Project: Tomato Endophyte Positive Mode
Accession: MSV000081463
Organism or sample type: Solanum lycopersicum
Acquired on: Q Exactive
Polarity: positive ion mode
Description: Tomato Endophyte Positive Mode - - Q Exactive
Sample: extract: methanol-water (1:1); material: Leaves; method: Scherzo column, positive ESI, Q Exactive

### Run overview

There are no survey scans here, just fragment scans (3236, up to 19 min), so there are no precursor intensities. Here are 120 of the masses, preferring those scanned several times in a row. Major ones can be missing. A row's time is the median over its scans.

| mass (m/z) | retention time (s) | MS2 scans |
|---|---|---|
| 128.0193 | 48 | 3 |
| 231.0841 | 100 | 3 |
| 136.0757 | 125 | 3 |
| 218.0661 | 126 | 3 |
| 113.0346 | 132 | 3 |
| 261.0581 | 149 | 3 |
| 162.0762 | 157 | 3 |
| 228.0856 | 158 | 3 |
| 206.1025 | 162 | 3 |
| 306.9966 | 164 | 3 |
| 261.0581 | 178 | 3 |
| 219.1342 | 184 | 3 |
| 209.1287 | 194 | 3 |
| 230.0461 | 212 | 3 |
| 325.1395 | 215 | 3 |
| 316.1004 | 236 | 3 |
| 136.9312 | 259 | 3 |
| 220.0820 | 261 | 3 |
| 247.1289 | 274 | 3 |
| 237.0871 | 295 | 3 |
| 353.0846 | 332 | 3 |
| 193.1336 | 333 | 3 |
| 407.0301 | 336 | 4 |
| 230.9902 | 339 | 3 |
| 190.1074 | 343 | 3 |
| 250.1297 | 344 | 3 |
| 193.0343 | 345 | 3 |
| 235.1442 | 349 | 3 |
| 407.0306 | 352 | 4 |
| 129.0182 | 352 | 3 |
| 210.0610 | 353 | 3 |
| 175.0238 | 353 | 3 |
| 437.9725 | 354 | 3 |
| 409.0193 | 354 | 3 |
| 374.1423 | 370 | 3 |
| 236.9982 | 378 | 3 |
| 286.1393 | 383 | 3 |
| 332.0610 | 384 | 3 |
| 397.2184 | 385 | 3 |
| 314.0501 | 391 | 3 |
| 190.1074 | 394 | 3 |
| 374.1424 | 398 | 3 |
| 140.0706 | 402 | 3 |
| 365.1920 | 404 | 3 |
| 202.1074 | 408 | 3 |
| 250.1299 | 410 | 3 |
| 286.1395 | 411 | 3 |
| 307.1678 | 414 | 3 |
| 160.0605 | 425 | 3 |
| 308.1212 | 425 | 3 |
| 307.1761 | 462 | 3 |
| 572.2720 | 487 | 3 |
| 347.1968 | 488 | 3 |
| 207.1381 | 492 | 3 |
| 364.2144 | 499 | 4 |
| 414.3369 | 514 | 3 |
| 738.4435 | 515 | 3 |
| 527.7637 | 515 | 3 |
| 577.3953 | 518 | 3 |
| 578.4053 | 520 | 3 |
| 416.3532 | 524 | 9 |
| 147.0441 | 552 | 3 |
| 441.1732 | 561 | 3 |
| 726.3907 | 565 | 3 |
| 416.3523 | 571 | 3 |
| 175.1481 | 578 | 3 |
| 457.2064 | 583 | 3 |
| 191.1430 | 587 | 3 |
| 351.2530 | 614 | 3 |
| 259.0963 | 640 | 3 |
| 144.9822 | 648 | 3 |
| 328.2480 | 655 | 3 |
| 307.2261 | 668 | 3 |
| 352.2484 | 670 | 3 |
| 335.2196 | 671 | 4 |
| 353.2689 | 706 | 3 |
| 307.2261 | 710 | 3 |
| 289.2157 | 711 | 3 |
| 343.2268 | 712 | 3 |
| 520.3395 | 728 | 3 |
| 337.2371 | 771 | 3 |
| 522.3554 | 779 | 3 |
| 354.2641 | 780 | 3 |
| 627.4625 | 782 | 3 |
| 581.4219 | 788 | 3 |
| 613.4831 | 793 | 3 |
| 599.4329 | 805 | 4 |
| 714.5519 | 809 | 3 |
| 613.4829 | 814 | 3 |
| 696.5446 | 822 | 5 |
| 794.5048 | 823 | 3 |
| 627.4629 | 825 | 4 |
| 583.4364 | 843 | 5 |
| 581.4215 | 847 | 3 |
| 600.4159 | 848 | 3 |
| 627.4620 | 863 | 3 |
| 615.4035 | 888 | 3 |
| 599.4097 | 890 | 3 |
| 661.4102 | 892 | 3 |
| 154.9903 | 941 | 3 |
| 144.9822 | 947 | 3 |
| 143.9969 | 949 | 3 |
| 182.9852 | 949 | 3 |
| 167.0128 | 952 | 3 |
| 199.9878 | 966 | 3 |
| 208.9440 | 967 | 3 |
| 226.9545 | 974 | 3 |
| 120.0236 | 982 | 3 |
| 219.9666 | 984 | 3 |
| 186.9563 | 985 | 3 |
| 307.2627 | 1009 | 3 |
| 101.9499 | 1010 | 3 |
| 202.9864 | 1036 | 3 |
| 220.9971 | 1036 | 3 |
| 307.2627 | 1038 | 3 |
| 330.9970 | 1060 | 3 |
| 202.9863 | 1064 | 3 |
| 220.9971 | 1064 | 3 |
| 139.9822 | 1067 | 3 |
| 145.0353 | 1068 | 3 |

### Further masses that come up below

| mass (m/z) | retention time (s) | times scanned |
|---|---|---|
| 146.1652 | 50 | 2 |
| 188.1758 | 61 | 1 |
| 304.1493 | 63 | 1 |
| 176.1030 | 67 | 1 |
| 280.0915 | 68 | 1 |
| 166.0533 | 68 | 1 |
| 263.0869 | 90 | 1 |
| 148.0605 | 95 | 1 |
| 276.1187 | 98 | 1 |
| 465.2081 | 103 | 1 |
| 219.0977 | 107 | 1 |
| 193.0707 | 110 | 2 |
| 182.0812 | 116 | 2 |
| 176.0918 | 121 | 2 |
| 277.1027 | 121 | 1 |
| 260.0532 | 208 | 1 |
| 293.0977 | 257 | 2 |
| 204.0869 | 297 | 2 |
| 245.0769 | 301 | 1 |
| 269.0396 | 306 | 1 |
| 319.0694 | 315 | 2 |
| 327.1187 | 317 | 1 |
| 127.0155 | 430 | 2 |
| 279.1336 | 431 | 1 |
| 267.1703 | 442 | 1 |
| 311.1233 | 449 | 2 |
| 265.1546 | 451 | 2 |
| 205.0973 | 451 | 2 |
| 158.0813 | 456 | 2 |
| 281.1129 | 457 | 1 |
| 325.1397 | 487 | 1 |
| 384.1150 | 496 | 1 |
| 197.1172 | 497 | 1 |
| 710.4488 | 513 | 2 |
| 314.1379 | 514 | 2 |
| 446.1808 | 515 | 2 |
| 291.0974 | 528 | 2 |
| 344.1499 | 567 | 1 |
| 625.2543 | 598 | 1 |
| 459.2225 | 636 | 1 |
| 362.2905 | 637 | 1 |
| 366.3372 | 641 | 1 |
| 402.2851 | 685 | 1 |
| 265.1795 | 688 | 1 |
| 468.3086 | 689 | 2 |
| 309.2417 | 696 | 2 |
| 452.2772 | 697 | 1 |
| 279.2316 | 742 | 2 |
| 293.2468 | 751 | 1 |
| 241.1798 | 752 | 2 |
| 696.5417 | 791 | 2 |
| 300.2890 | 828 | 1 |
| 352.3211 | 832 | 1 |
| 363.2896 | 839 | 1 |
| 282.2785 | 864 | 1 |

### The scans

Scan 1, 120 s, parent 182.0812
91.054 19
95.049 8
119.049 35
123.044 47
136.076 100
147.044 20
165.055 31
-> Peaks explained: 165.055 C9H9O3+, 136.076 C8H10NO+, 123.044 C7H7O2+, 119.049 C8H7O+. [M+H]+, C9H11NO3, NC(Cc1ccc(O)cc1)C(=O)O, Tyrosine [level 2]. Class: Carboxylic acids and derivatives.

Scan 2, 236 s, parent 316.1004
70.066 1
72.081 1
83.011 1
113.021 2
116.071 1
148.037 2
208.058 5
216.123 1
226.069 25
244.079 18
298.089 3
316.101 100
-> Assigned product ions: 298.089 C11H17NNaO7+, 244.079 C8H15NNaO6+, 226.069 C8H13NNaO5+, 208.058 C8H11NNaO4+. C11H19NO8, seen as [M+Na]+. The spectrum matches N-Acetylmuramic Acid, CC(O)=NC1C(O)OC(CO)C(O)C1OC(C)C(=O)O (MSI level 2). (Organooxygen compounds)

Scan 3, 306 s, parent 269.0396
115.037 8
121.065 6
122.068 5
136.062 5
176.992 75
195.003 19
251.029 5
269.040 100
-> Assigned product ions: 195.003 C3H9NaO6P+, 176.992 C3H7NaO5P+, 115.037 C3H8NaO3+. [M+Na]+ of C6H15O8P; best candidate, uncertain: glycero-3-phospho-(1'-glycerol), O=P(O)(OCC(O)CO)OCC(O)CO.
Structure candidates for C6H15O8P [M+Na]+, most likely first: glycero-3-phospho-(1'-glycerol), O=P(O)(OCC(O)CO)OCC(O)CO: 0.51; bis(1,3-dihydroxypropan-2-yl) hydrogen phosphate, O=P(O)(OC(CO)CO)OC(CO)CO: 0.07; O=P(O)(OCC(O)CO)OC(CO)CO: 0.04; something else: 0.38

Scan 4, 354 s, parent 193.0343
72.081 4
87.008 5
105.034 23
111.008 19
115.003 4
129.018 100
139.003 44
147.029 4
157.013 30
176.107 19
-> Fragments: 157.013 C6H5O5+, 129.018 C5H5O4+. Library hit: Citric acid; C6H8O7; [M+H]+; O=C(O)CC(O)(CC(=O)O)C(=O)O. Class: Organic acids and derivatives / Carboxylic acids and derivatives.

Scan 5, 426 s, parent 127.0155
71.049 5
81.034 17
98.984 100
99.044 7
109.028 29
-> [M+H]+ of C2H7O4P, probably Ethyl dihydrogen phosphate, CCOP(=O)(O)O. Class: Organic phosphoric acids and derivatives.
Structure candidates for C2H7O4P [M+H]+, most likely first: Ethyl dihydrogen phosphate, CCOP(=O)(O)O: 0.74; something else: 0.26

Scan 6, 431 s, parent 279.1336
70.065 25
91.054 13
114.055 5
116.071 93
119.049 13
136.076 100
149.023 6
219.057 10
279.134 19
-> Peaks explained: 136.076 C8H10NO+, 116.071 C5H10NO2+, 91.054 C7H7+, 70.065 C4H8N+. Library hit: tyrosyl-proline; C14H18N2O4; [M+H]+; NC(Cc1ccc(O)cc1)C(=O)N1CCCC1C(=O)O. Belongs to Organic acids and derivatives > Carboxylic acids and derivatives.

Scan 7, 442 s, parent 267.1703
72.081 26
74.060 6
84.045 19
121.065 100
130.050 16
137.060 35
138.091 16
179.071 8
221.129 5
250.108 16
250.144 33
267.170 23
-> [M+H]+ of C14H22N2O3; best candidate, uncertain: COc1cc(CCC(=O)NCCCCN)ccc1O. Class: Phenols.
Structure candidates for C14H22N2O3 [M+H]+, most likely first: COc1cc(CCC(=O)NCCCCN)ccc1O: 0.56; something else: 0.44

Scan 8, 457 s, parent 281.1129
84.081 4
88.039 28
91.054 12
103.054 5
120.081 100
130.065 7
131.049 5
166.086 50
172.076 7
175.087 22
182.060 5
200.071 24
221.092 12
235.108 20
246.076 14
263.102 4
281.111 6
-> Fragment formulas: 166.086 C9H12NO2+, 120.081 C8H10N+, 88.039 C3H6NO2+. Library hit: Asp-Phe; C13H16N2O5; [M+H]+; NC(CC(=O)O)C(O)=NC(Cc1ccccc1)C(=O)O. Class: Organic acids and derivatives / Carboxylic acids and derivatives.

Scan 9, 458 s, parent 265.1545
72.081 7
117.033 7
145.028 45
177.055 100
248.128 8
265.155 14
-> Fragments: 177.055 C10H9O3+, 145.028 C9H5O2+. Feruloylputrescine, C14H20N2O3, [M+H]+, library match (level 2). SMILES COc1cc(C=CC(=O)NCCCCN)ccc1O. Belongs to Cinnamic acids and derivatives.

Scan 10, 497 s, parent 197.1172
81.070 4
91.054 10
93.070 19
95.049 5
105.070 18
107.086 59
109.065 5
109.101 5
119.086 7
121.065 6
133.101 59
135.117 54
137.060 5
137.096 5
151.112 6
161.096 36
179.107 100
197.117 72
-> The precursor loses H2O (water) to 179.107. Loliolide, C11H16O3, [M+H]+, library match (level 2). SMILES C1(O)CC(C)(C)C2=CC(=O)OC2(C)C1. Belongs to Organoheterocyclic compounds > Benzofurans.

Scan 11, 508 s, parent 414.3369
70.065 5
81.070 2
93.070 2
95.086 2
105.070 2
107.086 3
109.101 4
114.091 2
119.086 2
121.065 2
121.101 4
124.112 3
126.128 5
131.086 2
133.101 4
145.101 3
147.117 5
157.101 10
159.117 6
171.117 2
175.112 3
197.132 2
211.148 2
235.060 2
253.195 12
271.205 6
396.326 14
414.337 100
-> Fragments: 396.326 C27H42NO+, 253.195 C19H25+. Solasodine, C27H43NO2, [M+H]+, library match (level 2). SMILES CC1CCC2(NC1)OC1CC3C4CC=C5CC(O)CCC5(C)C4CCC3(C)C1C2C. Belongs to Lipids and lipid-like molecules > Steroids and steroid derivatives.

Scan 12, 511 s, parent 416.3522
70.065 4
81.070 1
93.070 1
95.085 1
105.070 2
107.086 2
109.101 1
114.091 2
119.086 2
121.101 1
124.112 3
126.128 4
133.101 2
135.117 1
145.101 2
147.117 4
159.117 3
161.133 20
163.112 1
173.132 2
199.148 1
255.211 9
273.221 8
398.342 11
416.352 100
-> Losses: H2O (water) to 398.342. [M+H]+, C27H45NO2, CC1CCC2(NC1)OC1CC3C4CCC5CC(O)CCC5(C)C4CCC3(C)C1C2C, Tomatidine [level 2]. (Lipids and lipid-like molecules > Steroids and steroid derivatives)

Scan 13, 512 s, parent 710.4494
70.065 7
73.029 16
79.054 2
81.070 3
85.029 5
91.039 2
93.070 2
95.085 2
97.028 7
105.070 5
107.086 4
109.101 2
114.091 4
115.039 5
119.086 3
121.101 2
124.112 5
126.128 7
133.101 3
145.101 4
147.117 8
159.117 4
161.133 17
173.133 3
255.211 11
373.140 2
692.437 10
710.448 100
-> Fragment formulas: 692.437 C38H62NO10+, 255.211 C19H27+, 161.133 C12H17+, 147.117 C11H15+, 97.028 C5H5O2+, 73.029 C3H5O2+. [M+H]+ of C38H63NO11; a weak lead is CC1CCC2(NC1)OC1CC3C4CCC5CC(OC6OC(CO)C(OC7OCC(O)C(O)C7O)C(O)C6O)CCC5(C)C4CCC3(C)C1C2C or something close to it. Class: Steroids and steroid derivatives.
Structure candidates for C38H63NO11 [M+H]+, most likely first: CC1CCC2(NC1)OC1CC3C4CCC5CC(OC6OC(CO)C(OC7OCC(O)C(O)C7O)C(O)C6O)CCC5(C)C4CCC3(C)C1C2C: 0.33; CC1CCC2(NC1)OC1CC3C4CCC5CC(OC6OC(CO)C(O)C(OC7OCC(O)C(O)C7O)C6O)CCC5(C)C4CCC3(C)C1C2C: 0.04; CC1CCC2(NC1)OC1CC3C4CCC5CC(OC6OC(COC7OCC(O)C(O)C7O)C(O)C(O)C6O)CCC5(C)C4CCC3(C)C1C2C: 0.03; something else: 0.60

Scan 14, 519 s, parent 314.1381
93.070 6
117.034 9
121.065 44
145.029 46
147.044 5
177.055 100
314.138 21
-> Characteristic ions: 177.055 feruloyl acylium. Level 2: feruloyltyramine | C18H19NO4 | [M+H]+ | O=C(C=Cc1ccc(O)c(OC)c1)NCCc1ccc(O)cc1. Belongs to Phenols.

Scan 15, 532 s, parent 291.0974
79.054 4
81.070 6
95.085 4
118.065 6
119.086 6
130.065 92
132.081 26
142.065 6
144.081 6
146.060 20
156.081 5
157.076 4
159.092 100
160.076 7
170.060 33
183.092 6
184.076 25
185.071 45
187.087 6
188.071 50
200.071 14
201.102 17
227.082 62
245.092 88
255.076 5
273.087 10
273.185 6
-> [M+H]+ of C14H14N2O5; best candidate, uncertain: Malonyltryptophan, O=C(O)CC(=O)NC(Cc1c[nH]c2ccccc12)C(=O)O. Class: Carboxylic acids and derivatives.
Structure candidates for C14H14N2O5 [M+H]+, most likely first: Malonyltryptophan, O=C(O)CC(=O)NC(Cc1c[nH]c2ccccc12)C(=O)O: 0.68; something else: 0.32

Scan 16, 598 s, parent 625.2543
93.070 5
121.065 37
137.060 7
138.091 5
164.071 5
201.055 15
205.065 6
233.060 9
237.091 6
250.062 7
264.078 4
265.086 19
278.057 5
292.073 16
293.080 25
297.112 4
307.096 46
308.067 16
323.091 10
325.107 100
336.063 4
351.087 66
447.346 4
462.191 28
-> [M+H]+ of C36H36N2O8; best candidate, uncertain: Grossamide or its isomer, COc1cc(C2Oc3c(OC)cc(C=CC(=O)NCCc4ccc(O)cc4)cc3C2C(=O)NCCc2ccc(O)cc2)ccc1O.
Structure candidates for C36H36N2O8 [M+H]+, most likely first: Grossamide or its isomer, COc1cc(C2Oc3c(OC)cc(C=CC(=O)NCCc4ccc(O)cc4)cc3C2C(=O)NCCc2ccc(O)cc2)ccc1O: 0.54; COc1cc(C=C(C(=O)NCCc2ccc(O)cc2)C(=Cc2ccc(O)c(OC)c2)C(=O)NCCc2ccc(O)cc2)ccc1O: 0.03; something else: 0.43

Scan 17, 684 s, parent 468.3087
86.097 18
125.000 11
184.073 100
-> Fragment formulas: 184.073 C5H15NO4P+, 125.000 C2H6O4P+, 86.097 C5H12N+. lysophosphatidylcholine; LPC 14:0; C22H46NO7P; [M+H]+.

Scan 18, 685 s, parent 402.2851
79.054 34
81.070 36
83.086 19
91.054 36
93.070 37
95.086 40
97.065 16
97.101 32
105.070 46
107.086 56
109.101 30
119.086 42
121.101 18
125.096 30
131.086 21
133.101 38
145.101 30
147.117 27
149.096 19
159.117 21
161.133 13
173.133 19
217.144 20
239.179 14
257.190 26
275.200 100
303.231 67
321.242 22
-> Fragments: 303.231 C20H31O2+, 275.200 C18H27O2+. A weak lead: MG 18:3;O2, C21H36O6, [M+NH4]+.

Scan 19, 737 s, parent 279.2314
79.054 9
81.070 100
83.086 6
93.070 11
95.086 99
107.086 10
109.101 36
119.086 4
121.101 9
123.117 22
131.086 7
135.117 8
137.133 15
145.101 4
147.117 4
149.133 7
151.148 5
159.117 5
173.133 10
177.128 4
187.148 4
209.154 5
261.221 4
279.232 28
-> Fragment formulas: 123.117 C9H15+, 109.101 C8H13+, 95.086 C7H11+, 81.070 C6H9+. C18H30O2, seen as [M+H]+: FA 18:3. Belongs to fatty acid.

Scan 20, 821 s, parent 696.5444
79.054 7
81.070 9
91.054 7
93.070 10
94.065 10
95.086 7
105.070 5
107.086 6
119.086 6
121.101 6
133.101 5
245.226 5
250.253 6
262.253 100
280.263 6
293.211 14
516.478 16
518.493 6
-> The precursor loses C6H12O6 (a hexose) to 516.478. C40H73NO8, [M+H]+: HexCer 18:2;O2/16:1 or an isomer (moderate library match). Compound class: hexosylceramide.

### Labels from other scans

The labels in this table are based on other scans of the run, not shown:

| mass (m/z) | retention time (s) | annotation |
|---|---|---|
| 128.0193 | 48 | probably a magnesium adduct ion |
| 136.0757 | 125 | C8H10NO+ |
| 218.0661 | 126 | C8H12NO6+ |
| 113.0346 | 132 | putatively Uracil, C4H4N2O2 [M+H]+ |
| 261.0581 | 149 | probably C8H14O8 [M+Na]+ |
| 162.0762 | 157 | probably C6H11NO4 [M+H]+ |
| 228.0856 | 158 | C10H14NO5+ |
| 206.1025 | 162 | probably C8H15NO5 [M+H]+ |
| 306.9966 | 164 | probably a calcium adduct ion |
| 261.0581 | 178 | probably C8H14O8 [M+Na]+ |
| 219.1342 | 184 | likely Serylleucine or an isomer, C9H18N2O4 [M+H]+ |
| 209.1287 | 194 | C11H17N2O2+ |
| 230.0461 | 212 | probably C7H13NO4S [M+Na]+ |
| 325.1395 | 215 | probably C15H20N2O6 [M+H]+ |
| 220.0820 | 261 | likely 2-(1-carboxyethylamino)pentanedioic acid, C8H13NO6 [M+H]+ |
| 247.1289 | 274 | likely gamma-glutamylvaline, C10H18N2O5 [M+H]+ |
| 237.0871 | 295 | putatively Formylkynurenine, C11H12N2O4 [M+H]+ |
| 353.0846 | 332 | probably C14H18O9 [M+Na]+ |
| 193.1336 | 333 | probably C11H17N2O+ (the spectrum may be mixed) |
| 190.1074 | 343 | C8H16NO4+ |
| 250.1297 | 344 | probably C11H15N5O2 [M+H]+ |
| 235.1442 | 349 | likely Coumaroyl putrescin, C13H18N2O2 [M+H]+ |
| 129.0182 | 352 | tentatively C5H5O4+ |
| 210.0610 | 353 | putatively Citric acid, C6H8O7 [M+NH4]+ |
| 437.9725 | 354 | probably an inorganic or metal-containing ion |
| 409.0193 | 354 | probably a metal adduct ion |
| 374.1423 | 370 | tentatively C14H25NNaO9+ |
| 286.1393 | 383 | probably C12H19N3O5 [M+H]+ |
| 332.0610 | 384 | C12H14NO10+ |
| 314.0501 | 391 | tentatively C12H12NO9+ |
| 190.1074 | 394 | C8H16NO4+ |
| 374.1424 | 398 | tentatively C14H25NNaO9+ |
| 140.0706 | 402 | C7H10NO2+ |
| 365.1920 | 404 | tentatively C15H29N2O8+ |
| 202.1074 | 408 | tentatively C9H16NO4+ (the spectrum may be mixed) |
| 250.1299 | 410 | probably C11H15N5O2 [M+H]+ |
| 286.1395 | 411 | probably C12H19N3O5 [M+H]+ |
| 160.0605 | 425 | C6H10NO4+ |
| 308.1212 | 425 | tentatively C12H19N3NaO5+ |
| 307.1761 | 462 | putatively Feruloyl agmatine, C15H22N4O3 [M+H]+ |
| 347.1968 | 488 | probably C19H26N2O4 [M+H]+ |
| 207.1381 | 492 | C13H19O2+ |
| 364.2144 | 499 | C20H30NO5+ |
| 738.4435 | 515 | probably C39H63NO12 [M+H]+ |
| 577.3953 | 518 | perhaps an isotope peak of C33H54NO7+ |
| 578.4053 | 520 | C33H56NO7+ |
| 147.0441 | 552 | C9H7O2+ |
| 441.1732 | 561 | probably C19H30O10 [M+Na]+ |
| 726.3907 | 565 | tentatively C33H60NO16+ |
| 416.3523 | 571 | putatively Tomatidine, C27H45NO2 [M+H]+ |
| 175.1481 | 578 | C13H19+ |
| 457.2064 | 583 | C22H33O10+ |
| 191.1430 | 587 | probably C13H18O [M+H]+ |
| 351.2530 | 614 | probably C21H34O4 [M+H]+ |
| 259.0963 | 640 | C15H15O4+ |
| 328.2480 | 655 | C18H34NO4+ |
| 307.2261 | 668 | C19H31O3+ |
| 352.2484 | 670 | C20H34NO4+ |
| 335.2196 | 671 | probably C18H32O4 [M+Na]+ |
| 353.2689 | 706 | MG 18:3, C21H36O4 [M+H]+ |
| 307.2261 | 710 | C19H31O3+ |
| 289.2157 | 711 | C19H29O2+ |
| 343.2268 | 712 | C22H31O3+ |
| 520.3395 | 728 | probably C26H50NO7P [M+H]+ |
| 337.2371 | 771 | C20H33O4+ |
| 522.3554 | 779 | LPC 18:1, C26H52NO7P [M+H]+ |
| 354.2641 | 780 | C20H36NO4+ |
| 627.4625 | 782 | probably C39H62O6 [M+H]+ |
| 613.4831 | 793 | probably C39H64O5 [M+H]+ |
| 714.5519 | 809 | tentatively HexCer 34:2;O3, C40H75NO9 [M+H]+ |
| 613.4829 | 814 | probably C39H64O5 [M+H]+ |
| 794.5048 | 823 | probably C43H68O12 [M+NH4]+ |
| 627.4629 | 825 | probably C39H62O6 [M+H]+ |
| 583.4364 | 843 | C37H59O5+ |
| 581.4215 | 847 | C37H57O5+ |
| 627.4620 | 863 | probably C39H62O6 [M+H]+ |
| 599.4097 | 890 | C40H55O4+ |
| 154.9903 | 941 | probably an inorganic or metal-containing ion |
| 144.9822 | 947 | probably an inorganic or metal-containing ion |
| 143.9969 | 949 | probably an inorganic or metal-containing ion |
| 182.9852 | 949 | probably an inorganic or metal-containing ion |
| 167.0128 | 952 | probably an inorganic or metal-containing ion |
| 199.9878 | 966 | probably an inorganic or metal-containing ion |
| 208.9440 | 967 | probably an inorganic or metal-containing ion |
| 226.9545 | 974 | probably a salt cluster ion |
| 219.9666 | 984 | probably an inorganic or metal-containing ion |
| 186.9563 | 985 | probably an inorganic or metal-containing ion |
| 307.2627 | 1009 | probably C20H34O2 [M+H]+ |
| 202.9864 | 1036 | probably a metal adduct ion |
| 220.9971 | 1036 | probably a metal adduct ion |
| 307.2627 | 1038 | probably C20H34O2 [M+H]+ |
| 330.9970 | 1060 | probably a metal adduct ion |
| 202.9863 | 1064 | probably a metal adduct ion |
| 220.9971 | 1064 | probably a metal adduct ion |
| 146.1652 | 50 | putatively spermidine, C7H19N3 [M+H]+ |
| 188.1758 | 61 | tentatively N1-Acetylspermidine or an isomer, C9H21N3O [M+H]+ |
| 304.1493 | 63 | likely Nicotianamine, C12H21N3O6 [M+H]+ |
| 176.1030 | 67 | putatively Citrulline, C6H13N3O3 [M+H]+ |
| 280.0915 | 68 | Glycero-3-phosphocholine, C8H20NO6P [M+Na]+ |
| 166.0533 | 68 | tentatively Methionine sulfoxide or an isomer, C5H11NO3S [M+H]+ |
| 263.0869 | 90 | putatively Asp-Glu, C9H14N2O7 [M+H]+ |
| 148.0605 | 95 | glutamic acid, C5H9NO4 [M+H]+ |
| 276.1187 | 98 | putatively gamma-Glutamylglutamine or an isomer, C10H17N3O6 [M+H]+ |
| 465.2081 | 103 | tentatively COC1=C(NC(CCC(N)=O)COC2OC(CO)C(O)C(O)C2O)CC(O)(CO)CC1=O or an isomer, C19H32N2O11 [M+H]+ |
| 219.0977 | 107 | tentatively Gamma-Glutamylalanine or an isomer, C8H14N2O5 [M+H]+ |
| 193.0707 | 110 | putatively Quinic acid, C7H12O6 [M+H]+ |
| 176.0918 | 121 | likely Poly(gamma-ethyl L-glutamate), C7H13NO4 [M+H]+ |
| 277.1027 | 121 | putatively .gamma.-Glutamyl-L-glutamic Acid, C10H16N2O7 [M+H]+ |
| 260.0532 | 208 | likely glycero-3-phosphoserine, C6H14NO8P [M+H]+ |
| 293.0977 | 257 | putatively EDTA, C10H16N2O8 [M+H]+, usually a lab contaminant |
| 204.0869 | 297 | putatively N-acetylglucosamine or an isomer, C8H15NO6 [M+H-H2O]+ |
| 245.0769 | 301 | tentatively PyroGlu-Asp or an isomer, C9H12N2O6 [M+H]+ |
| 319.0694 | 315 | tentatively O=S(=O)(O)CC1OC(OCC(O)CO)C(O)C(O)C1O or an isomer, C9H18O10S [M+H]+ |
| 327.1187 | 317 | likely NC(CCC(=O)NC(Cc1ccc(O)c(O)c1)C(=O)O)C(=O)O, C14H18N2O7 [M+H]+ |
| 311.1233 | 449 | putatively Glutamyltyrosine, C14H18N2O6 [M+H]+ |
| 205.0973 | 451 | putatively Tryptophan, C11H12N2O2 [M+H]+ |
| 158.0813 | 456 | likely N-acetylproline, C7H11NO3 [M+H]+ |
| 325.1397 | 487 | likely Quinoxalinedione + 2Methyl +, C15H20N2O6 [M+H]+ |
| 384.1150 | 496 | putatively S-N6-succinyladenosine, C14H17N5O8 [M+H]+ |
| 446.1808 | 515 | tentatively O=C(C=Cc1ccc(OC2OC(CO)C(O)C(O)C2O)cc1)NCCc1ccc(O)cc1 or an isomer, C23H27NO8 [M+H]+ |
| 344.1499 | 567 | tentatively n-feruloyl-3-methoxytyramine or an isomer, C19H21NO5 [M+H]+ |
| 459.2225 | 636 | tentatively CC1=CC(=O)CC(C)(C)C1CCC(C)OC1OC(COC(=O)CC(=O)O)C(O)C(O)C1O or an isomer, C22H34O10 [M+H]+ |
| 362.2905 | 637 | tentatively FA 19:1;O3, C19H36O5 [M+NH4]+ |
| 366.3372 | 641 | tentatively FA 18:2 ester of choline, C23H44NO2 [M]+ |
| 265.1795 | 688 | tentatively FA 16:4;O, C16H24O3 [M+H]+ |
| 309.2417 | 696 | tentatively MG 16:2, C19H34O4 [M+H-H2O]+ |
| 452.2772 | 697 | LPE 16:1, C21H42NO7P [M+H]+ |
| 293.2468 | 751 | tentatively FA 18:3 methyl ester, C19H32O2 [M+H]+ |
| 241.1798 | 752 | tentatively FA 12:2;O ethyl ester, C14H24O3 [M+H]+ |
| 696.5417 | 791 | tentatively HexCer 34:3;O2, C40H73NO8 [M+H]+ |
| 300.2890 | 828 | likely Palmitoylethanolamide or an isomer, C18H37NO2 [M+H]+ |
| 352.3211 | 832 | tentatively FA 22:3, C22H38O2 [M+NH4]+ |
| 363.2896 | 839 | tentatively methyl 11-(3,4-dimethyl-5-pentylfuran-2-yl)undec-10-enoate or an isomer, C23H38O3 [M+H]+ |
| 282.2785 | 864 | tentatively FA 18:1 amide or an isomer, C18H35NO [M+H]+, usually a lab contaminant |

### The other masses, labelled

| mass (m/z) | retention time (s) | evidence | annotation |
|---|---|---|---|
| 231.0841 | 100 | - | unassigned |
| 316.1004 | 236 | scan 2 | putatively N-Acetylmuramic Acid, C11H19NO8 [M+Na]+ |
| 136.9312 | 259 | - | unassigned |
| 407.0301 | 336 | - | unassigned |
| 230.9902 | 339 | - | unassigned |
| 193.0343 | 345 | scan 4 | putatively Citric acid, C6H8O7 [M+H]+ |
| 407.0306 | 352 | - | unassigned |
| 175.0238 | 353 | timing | probably [M+H-H2O]+ of the molecule that gives 210.0610 (putatively Citric acid) |
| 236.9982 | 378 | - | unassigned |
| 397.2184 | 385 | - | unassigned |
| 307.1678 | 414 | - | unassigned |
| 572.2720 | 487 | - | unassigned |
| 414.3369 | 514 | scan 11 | putatively Solasodine, C27H43NO2 [M+H]+ |
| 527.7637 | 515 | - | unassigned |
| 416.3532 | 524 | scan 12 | putatively Tomatidine, C27H45NO2 [M+H]+ |
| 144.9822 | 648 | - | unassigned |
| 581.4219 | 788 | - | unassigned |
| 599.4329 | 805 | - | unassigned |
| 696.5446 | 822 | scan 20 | tentatively HexCer 18:2;O2/16:1 or an isomer, C40H73NO8 [M+H]+ |
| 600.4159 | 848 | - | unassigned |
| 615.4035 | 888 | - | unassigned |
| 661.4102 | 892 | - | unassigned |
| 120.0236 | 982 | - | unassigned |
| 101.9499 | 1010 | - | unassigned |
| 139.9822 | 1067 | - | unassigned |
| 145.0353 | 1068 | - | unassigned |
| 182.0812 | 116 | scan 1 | putatively Tyrosine, C9H11NO3 [M+H]+ |
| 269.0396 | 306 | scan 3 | tentatively glycero-3-phospho-(1'-glycerol), C6H15O8P [M+Na]+ |
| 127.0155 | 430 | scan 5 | likely Ethyl dihydrogen phosphate, C2H7O4P [M+H]+ |
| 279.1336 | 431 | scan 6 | putatively tyrosyl-proline, C14H18N2O4 [M+H]+ |
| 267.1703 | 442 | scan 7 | tentatively COc1cc(CCC(=O)NCCCCN)ccc1O, C14H22N2O3 [M+H]+ |
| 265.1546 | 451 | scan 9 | putatively Feruloylputrescine, C14H20N2O3 [M+H]+ |
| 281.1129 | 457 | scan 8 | putatively Asp-Phe, C13H16N2O5 [M+H]+ |
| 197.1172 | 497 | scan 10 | putatively Loliolide, C11H16O3 [M+H]+ |
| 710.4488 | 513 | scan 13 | tentatively CC1CCC2(NC1)OC1CC3C4CCC5CC(OC6OC(CO)C(OC7OCC(O)C(O)C7O)C(O)C6O)CCC5(C)C4CCC3(C)C1C2C or an isomer, C38H63NO11 [M+H]+ |
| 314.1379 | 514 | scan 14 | putatively feruloyltyramine, C18H19NO4 [M+H]+ |
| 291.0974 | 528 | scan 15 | tentatively Malonyltryptophan, C14H14N2O5 [M+H]+ |
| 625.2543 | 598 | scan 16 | tentatively Grossamide or its isomer, C36H36N2O8 [M+H]+ |
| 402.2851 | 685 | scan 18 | tentatively MG 18:3;O2, C21H36O6 [M+NH4]+ |
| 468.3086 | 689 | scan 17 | LPC 14:0, C22H46NO7P [M+H]+ |
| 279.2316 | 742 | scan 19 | putatively FA 18:3, C18H30O2 [M+H]+ |

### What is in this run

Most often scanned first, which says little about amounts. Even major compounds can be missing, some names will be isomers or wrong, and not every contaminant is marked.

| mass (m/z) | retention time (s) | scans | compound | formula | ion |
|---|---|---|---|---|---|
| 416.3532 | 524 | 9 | putatively Tomatidine | C27H45NO2 | [M+H]+ |
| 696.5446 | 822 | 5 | tentatively HexCer 18:2;O2/16:1 or an isomer | C40H73NO8 | [M+H]+ |
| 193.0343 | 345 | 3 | putatively Citric acid | C6H8O7 | [M+H]+ |
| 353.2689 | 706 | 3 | MG 18:3 | C21H36O4 | [M+H]+ |
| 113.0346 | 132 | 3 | putatively Uracil | C4H4N2O2 | [M+H]+ |
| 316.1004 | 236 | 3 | putatively N-Acetylmuramic Acid | C11H19NO8 | [M+Na]+ |
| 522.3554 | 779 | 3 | LPC 18:1 | C26H52NO7P | [M+H]+ |
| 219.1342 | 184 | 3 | likely Serylleucine or an isomer | C9H18N2O4 | [M+H]+ |
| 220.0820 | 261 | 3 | likely 2-(1-carboxyethylamino)pentanedioic acid | C8H13NO6 | [M+H]+ |
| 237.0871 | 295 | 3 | putatively Formylkynurenine | C11H12N2O4 | [M+H]+ |
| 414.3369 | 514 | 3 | putatively Solasodine | C27H43NO2 | [M+H]+ |
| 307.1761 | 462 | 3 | putatively Feruloyl agmatine | C15H22N4O3 | [M+H]+ |
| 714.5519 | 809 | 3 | tentatively HexCer 34:2;O3 | C40H75NO9 | [M+H]+ |
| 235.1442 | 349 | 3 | likely Coumaroyl putrescin | C13H18N2O2 | [M+H]+ |
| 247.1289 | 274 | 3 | likely gamma-glutamylvaline | C10H18N2O5 | [M+H]+ |
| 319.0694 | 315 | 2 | tentatively O=S(=O)(O)CC1OC(OCC(O)CO)C(O)C(O)C1O or an isomer | C9H18O10S | [M+H]+ |
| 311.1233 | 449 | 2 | putatively Glutamyltyrosine | C14H18N2O6 | [M+H]+ |
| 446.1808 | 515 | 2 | tentatively O=C(C=Cc1ccc(OC2OC(CO)C(O)C(O)C2O)cc1)NCCc1ccc(O)cc1 or an isomer | C23H27NO8 | [M+H]+ |
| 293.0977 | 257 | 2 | putatively EDTA, usually a lab contaminant | C10H16N2O8 | [M+H]+ |
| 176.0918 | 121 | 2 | likely Poly(gamma-ethyl L-glutamate) | C7H13NO4 | [M+H]+ |
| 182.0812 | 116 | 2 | putatively Tyrosine | C9H11NO3 | [M+H]+ |
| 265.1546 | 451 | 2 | putatively Feruloylputrescine | C14H20N2O3 | [M+H]+ |
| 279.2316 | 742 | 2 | putatively FA 18:3 | C18H30O2 | [M+H]+ |
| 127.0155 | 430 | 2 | likely Ethyl dihydrogen phosphate | C2H7O4P | [M+H]+ |
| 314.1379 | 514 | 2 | putatively feruloyltyramine | C18H19NO4 | [M+H]+ |
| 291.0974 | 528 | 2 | tentatively Malonyltryptophan | C14H14N2O5 | [M+H]+ |
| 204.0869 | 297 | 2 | putatively N-acetylglucosamine or an isomer | C8H15NO6 | [M+H-H2O]+ |
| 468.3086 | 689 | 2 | LPC 14:0 | C22H46NO7P | [M+H]+ |
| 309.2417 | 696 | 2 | tentatively MG 16:2 | C19H34O4 | [M+H-H2O]+ |
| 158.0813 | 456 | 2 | likely N-acetylproline | C7H11NO3 | [M+H]+ |
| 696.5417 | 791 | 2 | tentatively HexCer 34:3;O2 | C40H73NO8 | [M+H]+ |
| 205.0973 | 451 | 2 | putatively Tryptophan | C11H12N2O2 | [M+H]+ |
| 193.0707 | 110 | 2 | putatively Quinic acid | C7H12O6 | [M+H]+ |
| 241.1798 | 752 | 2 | tentatively FA 12:2;O ethyl ester | C14H24O3 | [M+H]+ |
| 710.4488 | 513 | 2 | tentatively CC1CCC2(NC1)OC1CC3C4CCC5CC(OC6OC(CO)C(OC7OCC(O)C(O)C7O)C(O)C6O)CCC5(C)C4CCC3(C)C1C2C or an isomer | C38H63NO11 | [M+H]+ |
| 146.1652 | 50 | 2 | putatively spermidine | C7H19N3 | [M+H]+ |
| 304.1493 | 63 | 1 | likely Nicotianamine | C12H21N3O6 | [M+H]+ |
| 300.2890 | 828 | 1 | likely Palmitoylethanolamide or an isomer | C18H37NO2 | [M+H]+ |
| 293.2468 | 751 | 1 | tentatively FA 18:3 methyl ester | C19H32O2 | [M+H]+ |
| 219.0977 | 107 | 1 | tentatively Gamma-Glutamylalanine or an isomer | C8H14N2O5 | [M+H]+ |
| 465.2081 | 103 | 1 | tentatively COC1=C(NC(CCC(N)=O)COC2OC(CO)C(O)C(O)C2O)CC(O)(CO)CC1=O or an isomer | C19H32N2O11 | [M+H]+ |
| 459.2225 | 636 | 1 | tentatively CC1=CC(=O)CC(C)(C)C1CCC(C)OC1OC(COC(=O)CC(=O)O)C(O)C(O)C1O or an isomer | C22H34O10 | [M+H]+ |
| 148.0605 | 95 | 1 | glutamic acid | C5H9NO4 | [M+H]+ |
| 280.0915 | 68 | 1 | Glycero-3-phosphocholine | C8H20NO6P | [M+Na]+ |
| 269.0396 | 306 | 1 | tentatively glycero-3-phospho-(1'-glycerol) | C6H15O8P | [M+Na]+ |
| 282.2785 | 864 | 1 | tentatively FA 18:1 amide or an isomer, usually a lab contaminant | C18H35NO | [M+H]+ |
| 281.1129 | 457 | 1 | putatively Asp-Phe | C13H16N2O5 | [M+H]+ |
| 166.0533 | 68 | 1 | tentatively Methionine sulfoxide or an isomer | C5H11NO3S | [M+H]+ |
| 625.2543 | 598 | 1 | tentatively Grossamide or its isomer | C36H36N2O8 | [M+H]+ |
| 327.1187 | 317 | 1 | likely NC(CCC(=O)NC(Cc1ccc(O)c(O)c1)C(=O)O)C(=O)O | C14H18N2O7 | [M+H]+ |
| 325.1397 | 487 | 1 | likely Quinoxalinedione + 2Methyl + | C15H20N2O6 | [M+H]+ |
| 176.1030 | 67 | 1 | putatively Citrulline | C6H13N3O3 | [M+H]+ |
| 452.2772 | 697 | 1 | LPE 16:1 | C21H42NO7P | [M+H]+ |
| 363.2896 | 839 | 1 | tentatively methyl 11-(3,4-dimethyl-5-pentylfuran-2-yl)undec-10-enoate or an isomer | C23H38O3 | [M+H]+ |
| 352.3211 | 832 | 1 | tentatively FA 22:3 | C22H38O2 | [M+NH4]+ |
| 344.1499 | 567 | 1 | tentatively n-feruloyl-3-methoxytyramine or an isomer | C19H21NO5 | [M+H]+ |
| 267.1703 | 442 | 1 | tentatively COc1cc(CCC(=O)NCCCCN)ccc1O | C14H22N2O3 | [M+H]+ |
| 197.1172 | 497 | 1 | putatively Loliolide | C11H16O3 | [M+H]+ |
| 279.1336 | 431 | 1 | putatively tyrosyl-proline | C14H18N2O4 | [M+H]+ |
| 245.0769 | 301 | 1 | tentatively PyroGlu-Asp or an isomer | C9H12N2O6 | [M+H]+ |
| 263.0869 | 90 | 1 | putatively Asp-Glu | C9H14N2O7 | [M+H]+ |
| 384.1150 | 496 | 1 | putatively S-N6-succinyladenosine | C14H17N5O8 | [M+H]+ |
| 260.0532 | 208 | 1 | likely glycero-3-phosphoserine | C6H14NO8P | [M+H]+ |
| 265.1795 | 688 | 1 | tentatively FA 16:4;O | C16H24O3 | [M+H]+ |
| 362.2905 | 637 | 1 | tentatively FA 19:1;O3 | C19H36O5 | [M+NH4]+ |
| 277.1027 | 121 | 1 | putatively .gamma.-Glutamyl-L-glutamic Acid | C10H16N2O7 | [M+H]+ |
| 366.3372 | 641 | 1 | tentatively FA 18:2 ester of choline | C23H44NO2 | [M]+ |
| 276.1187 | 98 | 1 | putatively gamma-Glutamylglutamine or an isomer | C10H17N3O6 | [M+H]+ |
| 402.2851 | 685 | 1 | tentatively MG 18:3;O2 | C21H36O6 | [M+NH4]+ |
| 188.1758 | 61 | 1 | tentatively N1-Acetylspermidine or an isomer | C9H21N3O | [M+H]+ |